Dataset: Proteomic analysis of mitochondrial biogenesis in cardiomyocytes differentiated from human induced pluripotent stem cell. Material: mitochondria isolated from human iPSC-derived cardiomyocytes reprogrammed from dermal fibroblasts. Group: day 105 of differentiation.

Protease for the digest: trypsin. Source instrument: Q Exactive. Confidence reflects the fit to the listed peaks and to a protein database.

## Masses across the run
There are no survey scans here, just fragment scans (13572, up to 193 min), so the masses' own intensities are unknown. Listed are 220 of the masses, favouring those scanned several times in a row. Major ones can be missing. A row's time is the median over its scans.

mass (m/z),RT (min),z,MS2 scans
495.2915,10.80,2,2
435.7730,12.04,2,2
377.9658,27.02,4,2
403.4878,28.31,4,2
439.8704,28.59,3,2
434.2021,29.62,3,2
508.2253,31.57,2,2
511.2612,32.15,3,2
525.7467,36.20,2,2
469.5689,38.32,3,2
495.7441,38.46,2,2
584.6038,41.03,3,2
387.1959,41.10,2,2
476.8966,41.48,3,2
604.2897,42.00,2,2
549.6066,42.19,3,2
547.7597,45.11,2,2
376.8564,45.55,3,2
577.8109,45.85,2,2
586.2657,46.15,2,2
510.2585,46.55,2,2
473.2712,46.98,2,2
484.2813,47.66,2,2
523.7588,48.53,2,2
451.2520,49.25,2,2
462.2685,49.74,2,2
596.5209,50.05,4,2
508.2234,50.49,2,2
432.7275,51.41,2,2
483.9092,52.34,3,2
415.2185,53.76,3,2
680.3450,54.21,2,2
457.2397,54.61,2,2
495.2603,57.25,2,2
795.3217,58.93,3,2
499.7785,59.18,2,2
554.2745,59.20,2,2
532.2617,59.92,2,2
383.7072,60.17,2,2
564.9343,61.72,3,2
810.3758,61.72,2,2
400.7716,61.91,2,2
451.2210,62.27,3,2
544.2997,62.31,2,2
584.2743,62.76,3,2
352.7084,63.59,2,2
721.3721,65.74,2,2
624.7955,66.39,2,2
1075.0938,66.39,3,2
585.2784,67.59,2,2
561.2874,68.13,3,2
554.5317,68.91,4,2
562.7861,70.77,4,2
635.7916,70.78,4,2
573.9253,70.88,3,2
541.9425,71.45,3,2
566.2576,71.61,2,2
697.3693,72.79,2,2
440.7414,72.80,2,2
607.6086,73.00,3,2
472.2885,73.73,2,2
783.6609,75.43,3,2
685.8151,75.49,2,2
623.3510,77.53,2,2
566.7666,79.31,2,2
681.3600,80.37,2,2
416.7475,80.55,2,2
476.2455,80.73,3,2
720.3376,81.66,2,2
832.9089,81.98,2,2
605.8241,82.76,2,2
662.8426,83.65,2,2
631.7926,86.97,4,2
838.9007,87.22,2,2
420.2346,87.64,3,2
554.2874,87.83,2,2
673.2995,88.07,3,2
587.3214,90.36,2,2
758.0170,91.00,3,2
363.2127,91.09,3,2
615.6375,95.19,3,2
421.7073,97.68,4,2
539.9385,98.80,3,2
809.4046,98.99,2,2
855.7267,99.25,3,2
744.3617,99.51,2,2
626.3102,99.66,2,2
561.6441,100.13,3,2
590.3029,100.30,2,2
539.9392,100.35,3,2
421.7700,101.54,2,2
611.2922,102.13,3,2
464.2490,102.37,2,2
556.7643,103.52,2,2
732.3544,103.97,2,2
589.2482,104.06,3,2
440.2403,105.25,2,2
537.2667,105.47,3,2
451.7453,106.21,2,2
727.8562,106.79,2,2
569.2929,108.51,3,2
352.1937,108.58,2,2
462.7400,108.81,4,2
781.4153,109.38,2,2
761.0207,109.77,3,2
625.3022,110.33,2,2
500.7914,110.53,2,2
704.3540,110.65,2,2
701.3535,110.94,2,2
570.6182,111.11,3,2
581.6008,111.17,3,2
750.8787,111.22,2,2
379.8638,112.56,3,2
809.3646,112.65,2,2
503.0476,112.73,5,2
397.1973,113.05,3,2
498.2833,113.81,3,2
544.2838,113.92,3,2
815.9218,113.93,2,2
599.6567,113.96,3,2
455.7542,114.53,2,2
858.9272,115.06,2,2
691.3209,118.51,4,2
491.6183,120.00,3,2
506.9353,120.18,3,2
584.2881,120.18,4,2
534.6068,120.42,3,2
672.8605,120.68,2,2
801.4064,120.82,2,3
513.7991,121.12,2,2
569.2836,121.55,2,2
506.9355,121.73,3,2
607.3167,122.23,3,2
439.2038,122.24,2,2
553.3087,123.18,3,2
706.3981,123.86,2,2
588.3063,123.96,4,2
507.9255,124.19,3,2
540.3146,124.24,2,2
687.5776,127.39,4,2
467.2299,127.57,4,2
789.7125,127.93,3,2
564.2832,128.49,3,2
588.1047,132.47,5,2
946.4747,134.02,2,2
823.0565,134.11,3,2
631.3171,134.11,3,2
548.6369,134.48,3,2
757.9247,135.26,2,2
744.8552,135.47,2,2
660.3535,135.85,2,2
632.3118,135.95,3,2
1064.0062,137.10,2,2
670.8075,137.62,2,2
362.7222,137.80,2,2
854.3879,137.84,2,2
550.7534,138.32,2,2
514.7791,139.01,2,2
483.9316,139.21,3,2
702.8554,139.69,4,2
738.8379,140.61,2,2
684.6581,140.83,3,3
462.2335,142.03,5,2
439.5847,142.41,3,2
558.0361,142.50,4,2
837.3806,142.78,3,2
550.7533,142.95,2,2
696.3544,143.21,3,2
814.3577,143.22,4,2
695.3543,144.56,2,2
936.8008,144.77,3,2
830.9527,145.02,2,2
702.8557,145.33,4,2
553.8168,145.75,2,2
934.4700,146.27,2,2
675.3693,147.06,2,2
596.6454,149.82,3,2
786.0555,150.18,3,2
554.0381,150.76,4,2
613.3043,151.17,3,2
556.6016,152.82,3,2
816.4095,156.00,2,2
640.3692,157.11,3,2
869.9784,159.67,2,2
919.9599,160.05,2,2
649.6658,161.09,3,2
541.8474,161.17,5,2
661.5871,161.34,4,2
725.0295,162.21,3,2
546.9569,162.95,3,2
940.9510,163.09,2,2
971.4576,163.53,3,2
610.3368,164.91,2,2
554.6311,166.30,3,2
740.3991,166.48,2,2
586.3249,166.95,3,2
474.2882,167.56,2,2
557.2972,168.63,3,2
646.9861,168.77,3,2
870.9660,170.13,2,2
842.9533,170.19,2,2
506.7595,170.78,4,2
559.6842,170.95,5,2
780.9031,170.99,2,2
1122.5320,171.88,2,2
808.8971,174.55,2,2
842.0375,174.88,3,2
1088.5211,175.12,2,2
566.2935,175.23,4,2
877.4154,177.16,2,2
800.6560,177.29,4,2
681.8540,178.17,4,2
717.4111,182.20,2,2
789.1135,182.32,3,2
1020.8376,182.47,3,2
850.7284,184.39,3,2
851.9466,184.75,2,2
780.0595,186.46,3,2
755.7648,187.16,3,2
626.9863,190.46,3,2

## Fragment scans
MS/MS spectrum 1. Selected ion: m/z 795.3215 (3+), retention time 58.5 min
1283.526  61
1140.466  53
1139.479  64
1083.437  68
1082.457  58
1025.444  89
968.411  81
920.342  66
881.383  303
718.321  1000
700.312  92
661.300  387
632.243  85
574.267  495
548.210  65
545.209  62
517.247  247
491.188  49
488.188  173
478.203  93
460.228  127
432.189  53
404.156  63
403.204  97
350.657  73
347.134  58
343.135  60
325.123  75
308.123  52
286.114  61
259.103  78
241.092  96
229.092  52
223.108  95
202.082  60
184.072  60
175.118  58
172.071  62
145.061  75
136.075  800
Annotation: 175.12 y1 +R | 403.20 y5 | 460.23 y6 +G | 517.25 y7 +G | 574.27 y8 +G | 661.30 y9 +S | 718.32 y10 +G | 881.38 y11 +Y | 968.41 y12 +S | 1025.44 y13 +G | 1082.46 y14 +G | 1139.48 y15 +G | 1283.53 y17 +GS | 172.07 b3 +GGG | 229.09 b4 +G | 286.11 b5 +G | 343.14 b6 +G | 700.31 y10-18 | 350.66 y10-18(2+) | 432.19 y11-18(2+) | 325.12 b6-18 | 488.19 b7-18 | 545.21 b8-18 | 632.24 b9-18 | 920.34 b13-18 | 145.06 internal GS | 184.07 internal GSG-18 | 202.08 internal GSG | 259.10 internal GSGG | 308.12 internal YGS | 136.08 imm(Y)
Peptide call: GGGGGGYGSGGSSYGSGGGSYGSGGGGGGGR
Match confidence: almost certain
From: Keratin, type II cytoskeletal 1 (KRT1, P04264) (or a close relative), a common contaminant

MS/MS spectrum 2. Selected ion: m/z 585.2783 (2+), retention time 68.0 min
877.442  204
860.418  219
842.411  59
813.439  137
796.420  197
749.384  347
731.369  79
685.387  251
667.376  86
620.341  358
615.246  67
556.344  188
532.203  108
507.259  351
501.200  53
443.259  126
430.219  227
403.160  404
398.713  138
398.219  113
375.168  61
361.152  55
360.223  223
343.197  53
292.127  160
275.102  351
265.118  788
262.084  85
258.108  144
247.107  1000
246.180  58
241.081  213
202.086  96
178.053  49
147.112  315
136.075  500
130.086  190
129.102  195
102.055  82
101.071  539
Annotation: 147.11 y1 +K | 246.18 y2 +V | 360.22 y3 +N | 507.26 y4 +M(ox) | 620.34 y5 +L | 749.38 y6 +E | 877.44 y7 +Q | 129.10 y1-18 | 130.09 y1-17 | 343.20 y3-17 | 443.26 y4-64 | 556.34 y5-64 | 685.39 y6-64 | 731.37 y6-18 | 813.44 y7-64 | 860.42 y7-17 | 430.22 y7-18(2+) | 275.10 b2-18 | 403.16 b3-18 | 532.20 b4-18 | 102.06 a1 | 265.12 a2 | 258.11 internal QE | 262.08 internal M(ox)N | 292.13 internal YQ | 361.15 internal M(ox)NV | 375.17 internal LM(ox)N | 101.07 imm(Q) | 136.08 imm(Y)
Peptide call: EYQELM(ox)NVK
Match confidence: almost certain
From: Keratin, type II cytoskeletal 8 (KRT8, P05787) (or a close relative)

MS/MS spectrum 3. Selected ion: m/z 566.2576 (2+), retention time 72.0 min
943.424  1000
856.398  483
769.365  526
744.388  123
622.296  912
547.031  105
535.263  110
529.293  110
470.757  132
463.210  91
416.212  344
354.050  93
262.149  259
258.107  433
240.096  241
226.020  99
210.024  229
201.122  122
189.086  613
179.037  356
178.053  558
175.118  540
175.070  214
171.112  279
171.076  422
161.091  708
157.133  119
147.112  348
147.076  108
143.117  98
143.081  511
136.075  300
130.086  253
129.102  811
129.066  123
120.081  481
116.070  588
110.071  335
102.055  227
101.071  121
Annotation: 175.12 y1 +R | 262.15 y2 +S | 535.26 y4 +C(cam)L | 622.30 y5 +S | 769.37 y6 +F | 856.40 y7 +S | 943.42 y8 +S | 189.09 b2 +ST | 463.21 y8-18(2+) | 171.08 b2-18 | 258.11 b3-18 | 161.09 a2 | 147.08 internal SS-28 | 175.07 internal SS | 201.12 internal LS | 120.08 imm(F)
Peptide call: STSSFSC(cam)LSR
Match confidence: almost certain
From: Keratin, type II cytoskeletal 2 epidermal (KRT2, P35908) (or a close relative), a common contaminant

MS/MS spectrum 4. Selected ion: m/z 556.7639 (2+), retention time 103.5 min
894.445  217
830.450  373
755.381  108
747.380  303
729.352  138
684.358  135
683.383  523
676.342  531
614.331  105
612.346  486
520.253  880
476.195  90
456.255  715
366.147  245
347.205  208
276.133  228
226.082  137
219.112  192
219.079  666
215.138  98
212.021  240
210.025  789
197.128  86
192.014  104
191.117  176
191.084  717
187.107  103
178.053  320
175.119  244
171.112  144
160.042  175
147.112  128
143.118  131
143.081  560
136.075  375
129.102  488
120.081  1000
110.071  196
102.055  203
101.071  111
Annotation: 175.12 y1 +R | 520.25 y4 +PTM(ox) | 676.34 y6 +GV | 747.38 y7 +A | 894.45 y8 +F | 219.08 b2 +SM | 366.15 b3 +F | 456.26 y4-64 | 612.35 y6-64 | 683.38 y7-64 | 830.45 y8-64 | 476.20 b5-18 | 191.08 a2 | 276.13 internal FAG | 120.08 imm(F)
Peptide call: SMFAGVPTM(ox)R
Match confidence: almost certain
From: Surfeit locus protein 4 (SURF4, O15260)

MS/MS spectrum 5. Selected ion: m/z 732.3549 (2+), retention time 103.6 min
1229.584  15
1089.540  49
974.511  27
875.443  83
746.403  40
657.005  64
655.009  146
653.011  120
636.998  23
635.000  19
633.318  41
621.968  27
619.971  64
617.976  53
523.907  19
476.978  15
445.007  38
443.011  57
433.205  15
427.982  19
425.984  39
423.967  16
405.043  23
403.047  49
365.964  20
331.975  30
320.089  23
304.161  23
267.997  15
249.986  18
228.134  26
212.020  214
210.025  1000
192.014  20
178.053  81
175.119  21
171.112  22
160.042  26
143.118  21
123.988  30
Annotation: 175.12 y1 +R | 304.16 y2 +E | 433.21 y3 +E | 633.32 y5 +TV | 746.40 y6 +L | 875.44 y7 +E | 974.51 y8 +V | 1089.54 y9 +D | 171.11 b2 +VA | 228.13 b3 +G | 143.12 a2
Peptide call: VAGM(ox)DVELTVEER
Match confidence: highly likely
From: 14-3-3 protein epsilon (YWHAE, P62258)

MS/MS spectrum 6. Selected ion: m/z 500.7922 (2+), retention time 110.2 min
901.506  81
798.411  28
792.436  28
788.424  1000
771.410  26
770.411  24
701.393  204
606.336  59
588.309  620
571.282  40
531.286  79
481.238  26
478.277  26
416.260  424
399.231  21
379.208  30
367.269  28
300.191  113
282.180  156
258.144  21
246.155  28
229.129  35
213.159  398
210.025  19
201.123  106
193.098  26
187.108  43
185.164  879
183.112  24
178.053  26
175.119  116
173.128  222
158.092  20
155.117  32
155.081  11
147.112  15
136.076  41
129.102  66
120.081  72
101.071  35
Annotation: 175.12 y1 +R | 246.16 y2 +A | 416.26 y4 +GI | 531.29 y5 +D | 588.31 y6 +G | 701.39 y7 +I | 788.42 y8 +S | 901.51 y9 +L | 213.16 b2 +VL | 300.19 b3 +S | 158.09 y1-17 | 229.13 y2-17 | 399.23 y4-17 | 571.28 y6-17 | 770.41 y8-18 | 282.18 b3-18 | 185.16 a2 | 173.13 internal LS-28 | 183.11 internal LS-18 | 201.12 internal LS | 258.14 internal SIG
Peptide call: VLSIGDGIAR
Match confidence: almost certain
From: ATP synthase F(1) complex subunit alpha, mitochondrial (ATP5F1A, P25705)

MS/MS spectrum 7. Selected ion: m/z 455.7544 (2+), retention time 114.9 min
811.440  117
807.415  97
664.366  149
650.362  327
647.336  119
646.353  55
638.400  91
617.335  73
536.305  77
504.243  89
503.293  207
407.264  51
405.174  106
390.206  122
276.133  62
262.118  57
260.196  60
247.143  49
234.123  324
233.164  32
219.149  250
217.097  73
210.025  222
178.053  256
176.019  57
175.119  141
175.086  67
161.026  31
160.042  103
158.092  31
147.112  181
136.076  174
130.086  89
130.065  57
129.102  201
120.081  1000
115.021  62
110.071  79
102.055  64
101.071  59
Annotation: 147.11 y1 +K | 260.20 y2 +I | 407.26 y3 +F | 536.31 y4 +E | 664.37 y5 +Q | 811.44 y6 +F | 247.14 b2 +VF | 504.24 b4 +QE | 129.10 y1-18 | 130.09 y1-17 | 646.35 y5-18 | 647.34 y5-17 | 219.15 a2 | 276.13 internal FQ | 405.17 internal FQE | 101.07 imm(Q) | 102.06 imm(E) | 120.08 imm(F)
Peptide call: VFQEFIK
Match confidence: almost certain
From: Annexin A6 (ANXA6, P08133)

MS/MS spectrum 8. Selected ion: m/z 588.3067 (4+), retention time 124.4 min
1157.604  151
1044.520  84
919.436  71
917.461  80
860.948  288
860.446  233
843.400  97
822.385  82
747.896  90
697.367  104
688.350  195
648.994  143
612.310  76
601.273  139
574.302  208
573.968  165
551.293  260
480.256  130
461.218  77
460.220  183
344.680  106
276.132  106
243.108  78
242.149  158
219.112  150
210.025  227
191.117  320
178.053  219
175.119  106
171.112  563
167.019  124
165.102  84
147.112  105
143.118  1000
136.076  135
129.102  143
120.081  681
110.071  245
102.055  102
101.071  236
Annotation: 175.12 y1 +R | 480.26 y4 +AAY | 551.29 y5 +A | 688.35 y6 +H | 344.68 y6(2+) | 1044.52 y9 +ENL | 1157.60 y10 +I | 697.37 y12(2+) +HV | 747.90 y13(2+) +T | 860.45 y15(2+) +PQ | 573.97 y15(3+) | 917.46 y16(2+) +N | 171.11 b2 +AV | 242.15 b3 +A | 143.12 a2 | 191.12 internal AF-28 | 219.11 internal AF | 243.11 internal QN | 276.13 internal FQ | 101.07 imm(Q) | 102.06 imm(E) | 110.07 imm(H) | 120.08 imm(F) | 136.08 imm(Y) | 574.30 y15(3+)+i | 860.95 y15(2+)+i
Peptide call: AVAFQNPQTHVIENLHAAAYR
Match confidence: almost certain
From: Cytochrome b-c1 complex subunit 2, mitochondrial (UQCRC2, P22695)

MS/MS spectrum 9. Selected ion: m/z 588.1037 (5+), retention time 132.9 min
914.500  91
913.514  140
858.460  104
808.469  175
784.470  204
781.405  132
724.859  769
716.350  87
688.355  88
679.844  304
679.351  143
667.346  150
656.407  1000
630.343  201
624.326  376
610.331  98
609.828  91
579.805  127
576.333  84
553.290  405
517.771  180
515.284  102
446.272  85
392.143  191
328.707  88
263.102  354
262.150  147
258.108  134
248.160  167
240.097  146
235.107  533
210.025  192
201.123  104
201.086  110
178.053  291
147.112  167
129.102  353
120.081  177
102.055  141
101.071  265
Annotation: 147.11 y1 +K | 248.16 y2 +T | 576.33 y5 +NTL | 624.33 y11(2+) | 688.36 y12(2+) +Q | 517.77 b9(2+) | 553.29 b10(2+) +A | 609.83 b11(2+) +L | 667.35 b12(2+) +D | 724.86 b13(2+) +D | 781.41 b14(2+) +L | 129.10 y1-18 | 515.28 y9-18(2+) | 579.81 y10-18(2+) | 679.35 y12-18(2+) | 679.84 y12-17(2+) | 716.35 b13-17(2+) | 101.07 imm(Q) | 102.06 imm(E) | 610.33 b11(2+)+i
Peptide call: KALQEAHQQALDDLQAEEDKVNTLTK
Match confidence: highly likely
From: Myosin-7 (MYH7, P12883) (or a close relative)

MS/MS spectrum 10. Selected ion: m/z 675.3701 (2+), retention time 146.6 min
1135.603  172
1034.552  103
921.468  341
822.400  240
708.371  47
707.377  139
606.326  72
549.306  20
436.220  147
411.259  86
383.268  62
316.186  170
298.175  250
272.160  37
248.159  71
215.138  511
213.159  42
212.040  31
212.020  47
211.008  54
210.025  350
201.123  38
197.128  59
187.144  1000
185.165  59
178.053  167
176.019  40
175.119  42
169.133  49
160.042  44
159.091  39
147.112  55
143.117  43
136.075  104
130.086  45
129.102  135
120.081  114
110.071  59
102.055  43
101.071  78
Annotation: 147.11 y1 +K | 248.16 y2 +T | 436.22 y4 +GM | 549.31 y5 +I | 606.33 y6 +G | 707.38 y7 +T | 822.40 y8 +D | 921.47 y9 +V | 1034.55 y10 +I | 1135.60 y11 +T | 215.14 b2 +TL | 316.19 b3 +T | 129.10 y1-18 | 130.09 y1-17 | 197.13 b2-18 | 298.18 b3-18 | 411.26 b4-18 | 187.14 a2 | 185.17 internal IV-28 | 213.16 internal IV | 272.16 internal TGI
Peptide call: TLTIVDTGIGMTK
Match confidence: about even
Close rivals: TLTLVDTGIGMTK (about even)
From: Heat shock protein HSP 90-alpha (HSP90AA1, P07900) (or a close relative)

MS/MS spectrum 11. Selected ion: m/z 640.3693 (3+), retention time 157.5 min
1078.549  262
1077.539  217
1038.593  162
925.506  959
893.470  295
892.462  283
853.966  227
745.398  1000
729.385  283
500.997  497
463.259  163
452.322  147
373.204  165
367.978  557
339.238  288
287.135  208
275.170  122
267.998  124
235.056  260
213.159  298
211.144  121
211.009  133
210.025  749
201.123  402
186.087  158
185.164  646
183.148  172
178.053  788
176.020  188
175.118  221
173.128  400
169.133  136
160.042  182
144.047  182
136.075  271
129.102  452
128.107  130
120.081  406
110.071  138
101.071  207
Annotation: 175.12 y1 +R | 729.39 y7 | 925.51 y9 +PV | 463.26 y9(2+) | 1038.59 y10 +I | 853.97 y17(2+) | 213.16 b2 +VL | 185.16 a2 | 339.24 internal PIK | 452.32 internal PIKI
Peptide call: VLDSGAPIKIPVGPETLGR
Match confidence: highly likely
From: ATP synthase F(1) complex subunit beta, mitochondrial (ATP5F1B, P06576)

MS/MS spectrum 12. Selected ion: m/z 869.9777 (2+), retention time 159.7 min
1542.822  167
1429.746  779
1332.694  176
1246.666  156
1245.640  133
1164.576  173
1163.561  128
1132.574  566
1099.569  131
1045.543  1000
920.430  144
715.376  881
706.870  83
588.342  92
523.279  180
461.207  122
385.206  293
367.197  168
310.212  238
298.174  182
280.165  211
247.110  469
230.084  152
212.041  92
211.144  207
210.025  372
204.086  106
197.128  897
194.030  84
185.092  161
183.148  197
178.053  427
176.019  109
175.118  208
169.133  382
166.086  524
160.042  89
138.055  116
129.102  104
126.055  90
Annotation: 175.12 y1 +R | 588.34 y6 | 1045.54 y10 | 523.28 y10(2+) | 1132.57 y11 +S | 1332.69 y13 +SL | 1429.75 y14 +P | 715.38 y14(2+) | 1542.82 y15 +L | 197.13 b2 +VP | 310.21 b3 +L | 706.87 y14-17(2+) | 169.13 a2 | 183.15 internal PL-28 | 185.09 internal PS | 211.14 internal PL | 280.17 internal LPS-18 | 298.17 internal LPS | 385.21 internal PSLS
Peptide call: VPLPSLSPTMQAGTIAR
Match confidence: almost certain
From: Dihydrolipoyllysine-residue acetyltransferase component of pyruvate dehydrogenase complex, mitochondrial (DLAT, P10515)

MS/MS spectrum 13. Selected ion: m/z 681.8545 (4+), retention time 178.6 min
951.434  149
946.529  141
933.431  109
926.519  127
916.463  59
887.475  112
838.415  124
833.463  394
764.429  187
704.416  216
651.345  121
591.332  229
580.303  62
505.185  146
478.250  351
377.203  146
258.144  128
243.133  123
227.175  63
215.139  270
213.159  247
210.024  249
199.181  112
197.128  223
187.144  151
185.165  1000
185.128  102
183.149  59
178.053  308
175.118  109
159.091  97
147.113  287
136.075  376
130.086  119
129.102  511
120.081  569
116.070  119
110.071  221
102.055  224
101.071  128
Annotation: 147.11 y1 +K | 377.20 y3 +TE | 478.25 y4 +T | 591.33 y5 +I | 704.42 y6 +I | 833.46 y7 +E | 946.53 y8 +L | 887.48 y15(2+) | 213.16 b2 +VI | 951.43 b8 | 129.10 y1-18 | 130.09 y1-17 | 258.14 y2-18 | 933.43 b8-18 | 185.17 a2 | 187.14 internal IT-28 | 197.13 internal PV | 199.18 internal LL-28 | 215.14 internal IT | 227.18 internal LL | 243.13 internal LE | 505.19 internal GM(ox)HY | 101.07 imm(Q) | 102.06 imm(E) | 110.07 imm(H) | 120.08 imm(F) | 136.08 imm(Y)
Peptide call: VIGM(ox)HYFSPVDKM(ox)QLLEIITTEK
Match confidence: highly likely
From: Trifunctional enzyme subunit alpha, mitochondrial (HADHA, P40939)

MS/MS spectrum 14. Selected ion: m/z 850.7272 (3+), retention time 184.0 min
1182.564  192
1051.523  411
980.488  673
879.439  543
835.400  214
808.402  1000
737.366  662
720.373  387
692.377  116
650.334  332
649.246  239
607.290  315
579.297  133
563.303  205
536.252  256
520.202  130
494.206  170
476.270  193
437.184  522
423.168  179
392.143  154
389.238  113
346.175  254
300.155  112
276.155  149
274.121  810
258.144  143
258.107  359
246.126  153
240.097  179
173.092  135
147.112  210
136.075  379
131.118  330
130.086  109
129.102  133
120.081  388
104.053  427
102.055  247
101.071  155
Annotation: 147.11 y1 +K | 276.16 y2 +E | 389.24 y3 +L | 476.27 y4 +S | 563.30 y5 +S | 650.33 y6 +S | 737.37 y7 +S | 808.40 y8 +A | 879.44 y9 +A | 980.49 y10 +T | 1051.52 y11 +A | 1182.56 y12 +M | 274.12 b2 +LC(cam) | 437.18 b3 +Y | 536.25 b4 +V | 607.29 b5 +A | 720.37 b6 +L | 835.40 b7 +D | 129.10 y1-18 | 130.09 y1-17 | 258.14 y2-18 | 246.13 a2 | 579.30 a5 | 692.38 a6 | 173.09 internal AT | 240.10 internal EQ-18 | 258.11 internal EQ | 300.16 internal ALD | 392.14 internal DFE | 423.17 internal C(cam)YV | 494.21 internal C(cam)YVA | 520.20 internal DFEQ | 101.07 imm(Q) | 102.06 imm(E) | 104.05 imm(M) | 120.08 imm(F) | 136.08 imm(Y)
Peptide call: LC(cam)YVALDFEQEMATAASSSSLEK
Match confidence: almost certain
From: Actin, cytoplasmic 2 (ACTG1, P63261) (or a close relative)

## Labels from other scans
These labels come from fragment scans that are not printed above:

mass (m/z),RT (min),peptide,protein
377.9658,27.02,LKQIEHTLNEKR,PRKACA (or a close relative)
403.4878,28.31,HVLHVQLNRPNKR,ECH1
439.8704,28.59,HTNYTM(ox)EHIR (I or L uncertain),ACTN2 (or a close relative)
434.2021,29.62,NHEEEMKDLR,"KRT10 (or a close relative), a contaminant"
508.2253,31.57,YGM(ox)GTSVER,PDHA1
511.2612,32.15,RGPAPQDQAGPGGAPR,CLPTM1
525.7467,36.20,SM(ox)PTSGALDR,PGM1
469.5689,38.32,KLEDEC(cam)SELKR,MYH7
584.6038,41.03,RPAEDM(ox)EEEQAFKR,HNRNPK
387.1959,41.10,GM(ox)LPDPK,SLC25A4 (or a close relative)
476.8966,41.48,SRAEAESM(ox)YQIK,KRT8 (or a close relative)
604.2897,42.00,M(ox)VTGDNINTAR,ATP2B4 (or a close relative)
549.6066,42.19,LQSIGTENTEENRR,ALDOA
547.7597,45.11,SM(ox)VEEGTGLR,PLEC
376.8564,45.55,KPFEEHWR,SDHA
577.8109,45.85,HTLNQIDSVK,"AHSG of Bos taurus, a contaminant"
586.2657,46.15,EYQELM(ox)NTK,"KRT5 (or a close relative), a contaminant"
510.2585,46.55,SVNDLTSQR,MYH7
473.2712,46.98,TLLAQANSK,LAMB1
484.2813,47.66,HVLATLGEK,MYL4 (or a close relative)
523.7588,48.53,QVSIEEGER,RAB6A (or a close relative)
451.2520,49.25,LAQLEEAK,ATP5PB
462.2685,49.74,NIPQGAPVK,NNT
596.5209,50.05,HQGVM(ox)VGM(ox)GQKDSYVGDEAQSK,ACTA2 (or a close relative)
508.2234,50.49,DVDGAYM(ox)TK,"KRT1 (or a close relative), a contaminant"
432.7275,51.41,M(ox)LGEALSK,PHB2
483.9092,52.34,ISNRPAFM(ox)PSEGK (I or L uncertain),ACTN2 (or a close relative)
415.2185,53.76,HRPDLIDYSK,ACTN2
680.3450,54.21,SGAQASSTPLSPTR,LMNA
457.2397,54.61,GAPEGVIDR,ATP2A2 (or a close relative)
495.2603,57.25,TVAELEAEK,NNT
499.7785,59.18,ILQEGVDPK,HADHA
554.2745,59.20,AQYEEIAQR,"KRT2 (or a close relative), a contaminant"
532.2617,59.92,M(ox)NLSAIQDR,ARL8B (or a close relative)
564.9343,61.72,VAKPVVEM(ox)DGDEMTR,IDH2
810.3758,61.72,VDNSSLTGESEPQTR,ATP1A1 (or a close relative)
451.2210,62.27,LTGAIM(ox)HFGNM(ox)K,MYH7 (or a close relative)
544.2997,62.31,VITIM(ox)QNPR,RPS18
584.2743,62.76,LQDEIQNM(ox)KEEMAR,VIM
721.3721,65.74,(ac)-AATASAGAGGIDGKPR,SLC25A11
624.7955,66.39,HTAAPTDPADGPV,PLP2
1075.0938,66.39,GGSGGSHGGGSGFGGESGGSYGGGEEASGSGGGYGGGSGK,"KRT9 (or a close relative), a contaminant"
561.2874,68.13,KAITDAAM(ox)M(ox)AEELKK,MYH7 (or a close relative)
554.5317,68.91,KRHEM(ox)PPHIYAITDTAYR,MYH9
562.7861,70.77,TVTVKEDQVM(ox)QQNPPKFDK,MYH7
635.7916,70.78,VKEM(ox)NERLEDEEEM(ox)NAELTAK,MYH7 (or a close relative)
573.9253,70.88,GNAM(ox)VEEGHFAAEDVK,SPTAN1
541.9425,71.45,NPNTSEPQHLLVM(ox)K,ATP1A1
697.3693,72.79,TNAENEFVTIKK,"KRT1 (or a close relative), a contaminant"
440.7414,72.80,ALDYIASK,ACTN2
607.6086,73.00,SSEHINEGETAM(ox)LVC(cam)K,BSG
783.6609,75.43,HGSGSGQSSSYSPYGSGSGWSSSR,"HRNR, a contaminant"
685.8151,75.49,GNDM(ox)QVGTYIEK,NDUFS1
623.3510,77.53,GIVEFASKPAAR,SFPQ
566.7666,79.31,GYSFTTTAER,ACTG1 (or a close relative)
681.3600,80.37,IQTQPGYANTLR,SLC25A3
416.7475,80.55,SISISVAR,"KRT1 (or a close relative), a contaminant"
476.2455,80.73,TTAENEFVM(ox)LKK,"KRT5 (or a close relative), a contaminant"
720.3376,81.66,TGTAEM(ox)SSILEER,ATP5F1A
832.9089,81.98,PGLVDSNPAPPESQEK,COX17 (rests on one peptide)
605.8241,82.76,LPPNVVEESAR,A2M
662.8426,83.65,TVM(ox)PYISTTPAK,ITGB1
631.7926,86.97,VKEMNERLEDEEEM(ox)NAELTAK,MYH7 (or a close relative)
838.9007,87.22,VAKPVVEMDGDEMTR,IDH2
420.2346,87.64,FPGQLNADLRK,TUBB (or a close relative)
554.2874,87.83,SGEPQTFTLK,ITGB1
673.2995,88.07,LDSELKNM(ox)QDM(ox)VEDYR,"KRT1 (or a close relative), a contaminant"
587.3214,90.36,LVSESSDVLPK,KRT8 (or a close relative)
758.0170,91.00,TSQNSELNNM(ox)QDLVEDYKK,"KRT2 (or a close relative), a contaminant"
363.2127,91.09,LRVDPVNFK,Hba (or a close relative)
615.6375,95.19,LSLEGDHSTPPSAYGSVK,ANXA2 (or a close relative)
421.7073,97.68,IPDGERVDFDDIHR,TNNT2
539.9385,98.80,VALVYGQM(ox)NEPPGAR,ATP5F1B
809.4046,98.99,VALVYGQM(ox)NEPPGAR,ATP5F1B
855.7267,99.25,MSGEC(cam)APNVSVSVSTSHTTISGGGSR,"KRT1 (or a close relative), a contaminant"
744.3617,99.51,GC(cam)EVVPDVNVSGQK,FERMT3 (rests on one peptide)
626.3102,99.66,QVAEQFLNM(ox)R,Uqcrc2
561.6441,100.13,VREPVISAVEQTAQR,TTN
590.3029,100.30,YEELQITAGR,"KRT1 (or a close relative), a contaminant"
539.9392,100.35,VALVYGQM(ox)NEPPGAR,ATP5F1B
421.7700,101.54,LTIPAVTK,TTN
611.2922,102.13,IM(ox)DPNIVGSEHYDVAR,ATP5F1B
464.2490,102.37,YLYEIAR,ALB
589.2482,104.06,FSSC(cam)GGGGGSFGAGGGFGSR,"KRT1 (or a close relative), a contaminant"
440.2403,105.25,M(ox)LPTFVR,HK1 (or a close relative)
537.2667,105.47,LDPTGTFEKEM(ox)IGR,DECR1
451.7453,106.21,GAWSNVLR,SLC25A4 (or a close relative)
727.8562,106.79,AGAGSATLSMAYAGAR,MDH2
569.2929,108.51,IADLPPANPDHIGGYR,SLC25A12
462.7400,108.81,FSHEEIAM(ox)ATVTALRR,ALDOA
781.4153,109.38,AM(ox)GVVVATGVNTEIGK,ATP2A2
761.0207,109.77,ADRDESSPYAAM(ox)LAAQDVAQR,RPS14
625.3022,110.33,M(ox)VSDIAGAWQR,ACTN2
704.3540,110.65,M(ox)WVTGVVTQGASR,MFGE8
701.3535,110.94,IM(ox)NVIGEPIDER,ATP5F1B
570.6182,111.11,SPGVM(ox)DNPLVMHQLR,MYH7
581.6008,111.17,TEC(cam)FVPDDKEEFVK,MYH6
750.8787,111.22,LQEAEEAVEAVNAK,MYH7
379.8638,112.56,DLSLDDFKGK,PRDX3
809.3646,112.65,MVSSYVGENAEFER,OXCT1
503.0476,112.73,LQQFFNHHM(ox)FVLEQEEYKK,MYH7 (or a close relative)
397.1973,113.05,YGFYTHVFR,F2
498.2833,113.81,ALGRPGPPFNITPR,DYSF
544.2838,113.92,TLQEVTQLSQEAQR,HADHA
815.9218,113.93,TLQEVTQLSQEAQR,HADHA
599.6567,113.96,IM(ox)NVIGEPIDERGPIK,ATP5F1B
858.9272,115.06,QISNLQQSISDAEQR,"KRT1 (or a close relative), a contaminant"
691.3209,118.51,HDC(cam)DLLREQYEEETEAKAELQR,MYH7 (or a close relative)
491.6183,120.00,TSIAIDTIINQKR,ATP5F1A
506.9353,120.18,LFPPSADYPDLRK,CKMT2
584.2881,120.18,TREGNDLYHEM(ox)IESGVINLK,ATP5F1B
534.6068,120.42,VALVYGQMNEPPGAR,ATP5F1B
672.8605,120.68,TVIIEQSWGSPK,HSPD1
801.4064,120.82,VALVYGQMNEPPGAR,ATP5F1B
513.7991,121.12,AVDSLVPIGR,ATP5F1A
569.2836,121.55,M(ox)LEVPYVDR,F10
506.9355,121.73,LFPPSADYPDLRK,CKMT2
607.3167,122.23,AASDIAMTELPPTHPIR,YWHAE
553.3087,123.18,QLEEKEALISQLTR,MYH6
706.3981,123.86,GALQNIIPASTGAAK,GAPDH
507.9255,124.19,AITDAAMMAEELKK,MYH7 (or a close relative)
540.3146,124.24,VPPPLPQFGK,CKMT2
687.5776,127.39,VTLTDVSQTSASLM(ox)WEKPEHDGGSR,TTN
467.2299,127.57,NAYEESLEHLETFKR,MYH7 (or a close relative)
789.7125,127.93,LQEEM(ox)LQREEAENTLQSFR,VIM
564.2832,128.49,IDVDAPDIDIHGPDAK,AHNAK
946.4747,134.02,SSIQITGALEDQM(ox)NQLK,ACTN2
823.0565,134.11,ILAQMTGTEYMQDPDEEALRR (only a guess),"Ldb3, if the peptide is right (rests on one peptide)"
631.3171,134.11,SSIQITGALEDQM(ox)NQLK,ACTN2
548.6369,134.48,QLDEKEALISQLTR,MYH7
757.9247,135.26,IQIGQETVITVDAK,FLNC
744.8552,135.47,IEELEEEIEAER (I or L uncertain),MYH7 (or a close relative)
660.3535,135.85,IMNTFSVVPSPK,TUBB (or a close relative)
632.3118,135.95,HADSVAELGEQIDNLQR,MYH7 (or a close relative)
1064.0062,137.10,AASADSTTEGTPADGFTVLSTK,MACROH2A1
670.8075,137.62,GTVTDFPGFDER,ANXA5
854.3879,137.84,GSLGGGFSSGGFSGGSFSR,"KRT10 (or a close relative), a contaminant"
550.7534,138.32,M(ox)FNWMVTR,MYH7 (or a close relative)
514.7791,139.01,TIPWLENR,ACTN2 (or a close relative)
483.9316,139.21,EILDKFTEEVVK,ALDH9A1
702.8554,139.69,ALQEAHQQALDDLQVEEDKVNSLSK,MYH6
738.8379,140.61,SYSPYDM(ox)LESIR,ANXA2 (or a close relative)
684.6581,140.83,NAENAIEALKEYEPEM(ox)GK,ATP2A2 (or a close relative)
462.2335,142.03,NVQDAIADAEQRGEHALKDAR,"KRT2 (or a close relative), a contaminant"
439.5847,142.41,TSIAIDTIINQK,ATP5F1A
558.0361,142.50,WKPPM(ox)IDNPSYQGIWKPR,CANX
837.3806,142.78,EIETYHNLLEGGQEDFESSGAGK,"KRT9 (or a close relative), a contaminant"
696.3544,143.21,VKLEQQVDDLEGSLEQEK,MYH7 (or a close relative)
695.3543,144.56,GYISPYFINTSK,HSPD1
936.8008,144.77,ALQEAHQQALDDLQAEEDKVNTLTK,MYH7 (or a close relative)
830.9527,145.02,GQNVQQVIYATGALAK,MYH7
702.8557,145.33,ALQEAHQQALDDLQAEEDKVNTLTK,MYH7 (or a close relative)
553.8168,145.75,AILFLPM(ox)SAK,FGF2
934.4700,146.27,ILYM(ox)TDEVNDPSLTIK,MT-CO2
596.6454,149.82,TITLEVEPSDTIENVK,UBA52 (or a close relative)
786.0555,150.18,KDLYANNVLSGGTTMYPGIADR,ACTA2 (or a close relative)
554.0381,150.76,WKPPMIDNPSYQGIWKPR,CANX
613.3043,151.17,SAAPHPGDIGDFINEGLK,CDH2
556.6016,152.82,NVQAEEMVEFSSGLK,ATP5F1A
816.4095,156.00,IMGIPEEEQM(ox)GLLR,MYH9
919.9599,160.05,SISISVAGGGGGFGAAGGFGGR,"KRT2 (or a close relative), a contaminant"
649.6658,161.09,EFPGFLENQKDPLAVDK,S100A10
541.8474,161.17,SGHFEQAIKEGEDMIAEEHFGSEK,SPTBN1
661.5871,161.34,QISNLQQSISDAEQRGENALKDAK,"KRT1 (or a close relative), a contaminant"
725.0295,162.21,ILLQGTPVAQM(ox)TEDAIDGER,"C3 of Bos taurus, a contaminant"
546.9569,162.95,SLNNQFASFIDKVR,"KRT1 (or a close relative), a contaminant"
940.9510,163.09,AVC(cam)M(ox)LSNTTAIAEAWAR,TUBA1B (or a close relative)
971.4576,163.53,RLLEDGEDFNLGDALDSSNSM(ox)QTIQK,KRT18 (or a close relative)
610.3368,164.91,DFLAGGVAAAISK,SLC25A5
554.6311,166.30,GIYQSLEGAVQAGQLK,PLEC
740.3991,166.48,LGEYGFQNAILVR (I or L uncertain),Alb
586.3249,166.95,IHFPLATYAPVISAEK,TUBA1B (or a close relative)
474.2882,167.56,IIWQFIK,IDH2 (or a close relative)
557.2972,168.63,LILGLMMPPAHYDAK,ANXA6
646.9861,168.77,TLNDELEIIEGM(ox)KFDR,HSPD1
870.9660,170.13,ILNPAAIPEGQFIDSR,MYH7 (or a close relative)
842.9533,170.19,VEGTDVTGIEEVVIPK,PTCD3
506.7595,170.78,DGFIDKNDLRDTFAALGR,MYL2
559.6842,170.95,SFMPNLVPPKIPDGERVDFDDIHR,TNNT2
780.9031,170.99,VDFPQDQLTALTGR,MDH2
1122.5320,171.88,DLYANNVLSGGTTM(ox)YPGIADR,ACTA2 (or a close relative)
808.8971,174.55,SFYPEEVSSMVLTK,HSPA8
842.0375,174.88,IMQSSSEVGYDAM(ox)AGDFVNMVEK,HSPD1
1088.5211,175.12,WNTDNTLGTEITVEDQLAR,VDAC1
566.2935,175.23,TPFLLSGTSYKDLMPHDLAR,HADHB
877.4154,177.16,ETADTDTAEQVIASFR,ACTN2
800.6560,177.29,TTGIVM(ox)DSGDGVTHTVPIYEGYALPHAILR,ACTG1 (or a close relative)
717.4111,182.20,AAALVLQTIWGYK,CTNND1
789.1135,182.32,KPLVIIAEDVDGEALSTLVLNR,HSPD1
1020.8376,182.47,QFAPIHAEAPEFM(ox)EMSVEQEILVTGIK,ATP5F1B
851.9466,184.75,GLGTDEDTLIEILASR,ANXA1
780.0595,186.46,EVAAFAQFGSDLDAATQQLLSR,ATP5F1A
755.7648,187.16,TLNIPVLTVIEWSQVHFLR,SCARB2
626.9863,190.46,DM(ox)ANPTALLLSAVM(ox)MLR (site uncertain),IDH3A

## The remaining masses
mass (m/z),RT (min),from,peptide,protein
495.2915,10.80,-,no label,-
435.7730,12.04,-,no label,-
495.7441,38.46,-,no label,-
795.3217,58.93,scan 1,GGGGGGYGSGGSSYGSGGGSYGSGGGGGGGR,"KRT1 (or a close relative), a contaminant"
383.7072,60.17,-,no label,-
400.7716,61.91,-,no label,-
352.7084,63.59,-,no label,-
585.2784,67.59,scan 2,EYQELM(ox)NVK,KRT8 (or a close relative)
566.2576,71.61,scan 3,STSSFSC(cam)LSR,"KRT2 (or a close relative), a contaminant"
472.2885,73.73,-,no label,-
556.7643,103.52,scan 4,SMFAGVPTM(ox)R,SURF4
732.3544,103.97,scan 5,VAGM(ox)DVELTVEER,YWHAE
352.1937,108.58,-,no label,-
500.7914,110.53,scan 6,VLSIGDGIAR,ATP5F1A
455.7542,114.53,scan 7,VFQEFIK,ANXA6
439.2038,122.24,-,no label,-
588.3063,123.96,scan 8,AVAFQNPQTHVIENLHAAAYR,UQCRC2
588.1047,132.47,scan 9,KALQEAHQQALDDLQAEEDKVNTLTK,MYH7 (or a close relative)
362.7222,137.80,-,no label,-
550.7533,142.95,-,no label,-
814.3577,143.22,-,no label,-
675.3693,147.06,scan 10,TLTIVDTGIGMTK (I or L uncertain),HSP90AA1 (or a close relative)
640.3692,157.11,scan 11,VLDSGAPIKIPVGPETLGR,ATP5F1B
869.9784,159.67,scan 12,VPLPSLSPTMQAGTIAR,DLAT
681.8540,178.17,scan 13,VIGM(ox)HYFSPVDKM(ox)QLLEIITTEK,HADHA
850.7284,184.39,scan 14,LC(cam)YVALDFEQEMATAASSSSLEK,ACTG1 (or a close relative)

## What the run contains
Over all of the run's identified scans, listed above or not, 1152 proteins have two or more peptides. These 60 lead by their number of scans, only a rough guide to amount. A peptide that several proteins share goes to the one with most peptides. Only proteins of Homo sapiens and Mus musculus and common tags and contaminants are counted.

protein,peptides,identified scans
"Titin (TTN, Q8WZ42)",497,548
"Myosin-7 (MYH7, P12883)",171,419
"Actin, aortic smooth muscle (ACTA2, P62736) (or a close relative)",27,182
"Myosin-9 (MYH9, P35579)",95,133
"Keratin, type II cytoskeletal 1 (KRT1, P04264), a common contaminant",54,131
"ATP synthase F(1) complex subunit beta, mitochondrial (ATP5F1B, P06576)",29,127
"Filamin-C (FLNC, Q14315)",93,118
"Myosin-6 (MYH6, P13533)",55,113
"ATP synthase F(1) complex subunit alpha, mitochondrial (ATP5F1A, P25705)",34,98
"Alpha-actinin-2 (ACTN2, P35609)",52,95
"Keratin, type I cytoskeletal 9 (KRT9, P35527), a common contaminant",37,89
"Keratin, type I cytoskeletal 10 (KRT10, P13645), a common contaminant",31,87
"Spectrin alpha chain, non-erythrocytic 1 (SPTAN1, Q13813)",71,84
"Trifunctional enzyme subunit alpha, mitochondrial (HADHA, P40939)",39,82
"Neuroblast differentiation-associated protein AHNAK (AHNAK, Q09666)",71,79
"Sarcoplasmic/endoplasmic reticulum calcium ATPase 2 (ATP2A2, P16615)",43,79
"Hexokinase-1 (HK1, P19367)",45,77
"Cytoplasmic dynein 1 heavy chain 1 (DYNC1H1, Q14204)",70,75
"Keratin, type II cytoskeletal 2 epidermal (KRT2, P35908), a common contaminant",43,74
"Plectin (PLEC, Q15149)",67,72
"60 kDa heat shock protein, mitochondrial (HSPD1, P10809)",39,68
"Sodium/potassium-transporting ATPase subunit alpha-1 (ATP1A1, P05023)",39,65
"Keratin, type II cytoskeletal 8 (KRT8, P05787)",37,65
"Annexin A6 (ANXA6, P08133)",45,64
"Vimentin (VIM, P08670)",38,61
"Prelamin-A/C (LMNA, P02545)",41,58
"Endoplasmic reticulum chaperone BiP (HSPA5, P11021)",34,56
"Tubulin beta chain (TUBB, P07437)",29,56
"Endoplasmin (HSP90B1, P14625)",39,54
"NAD(P) transhydrogenase, mitochondrial (NNT, Q13423)",34,54
"Annexin A2 (ANXA2, P07355)",29,53
"Xin actin-binding repeat-containing protein 1 (XIRP1, Q702N8)",44,51
"Heat shock protein HSP 90-alpha (HSP90AA1, P07900)",33,51
"Spectrin beta chain, non-erythrocytic 1 (SPTBN1, Q01082)",46,50
"Desmoplakin (DSP, P15924)",48,48
"Alpha-actinin-1 (ACTN1, P12814)",30,48
"Laminin subunit beta-1 (LAMB1, P07942)",29,48
"Glyceraldehyde-3-phosphate dehydrogenase (GAPDH, P04406)",20,48
"Myosin-binding protein C, cardiac-type (MYBPC3, Q14896)",37,47
"Keratin, type I cytoskeletal 18 (KRT18, P05783)",29,46
"Non-selective voltage-gated ion channel VDAC1 (VDAC1, P21796)",20,46
"ADP/ATP translocase 1 (SLC25A4, P12235)",23,44
"Isocitrate dehydrogenase [NADP], mitochondrial (IDH2, P48735)",22,43
"Tropomyosin alpha-1 chain (TPM1, P09493)",25,41
"Creatine kinase S-type, mitochondrial (CKMT2, P17540)",20,40
"2-oxoglutarate dehydrogenase complex component E1 (OGDH, Q02218)",29,37
"Electrogenic aspartate/glutamate antiporter SLC25A12, mitochondrial (SLC25A12, O75746)",27,37
"Heat shock cognate 71 kDa protein (HSPA8, P11142)",24,37
"Very long-chain specific acyl-CoA dehydrogenase, mitochondrial (ACADVL, P49748)",24,37
"Keratin, type I cytoskeletal 14 (KRT14, P02533), a common contaminant",27,36
"Stress-70 protein, mitochondrial (HSPA9, P38646)",25,36
"Tubulin alpha-1B chain (TUBA1B, P68363) (or a close relative)",21,36
"Clathrin heavy chain 1 (CLTC, Q00610)",33,35
"Fibronectin (FN1, P02751)",32,35
"Keratin, type II cytoskeletal 5 (KRT5, P13647), a common contaminant",23,35
"Cytoskeleton-associated protein 4 (CKAP4, Q07065)",25,34
"Elongation factor 1-alpha 1 (EEF1A1, P68104) (or a close relative)",19,34
"Vinculin (VCL, P18206)",28,33
"Leucine-rich PPR motif-containing protein, mitochondrial (LRPPRC, P42704)",26,32
"Pyruvate kinase PKM (PKM, P14618)",22,32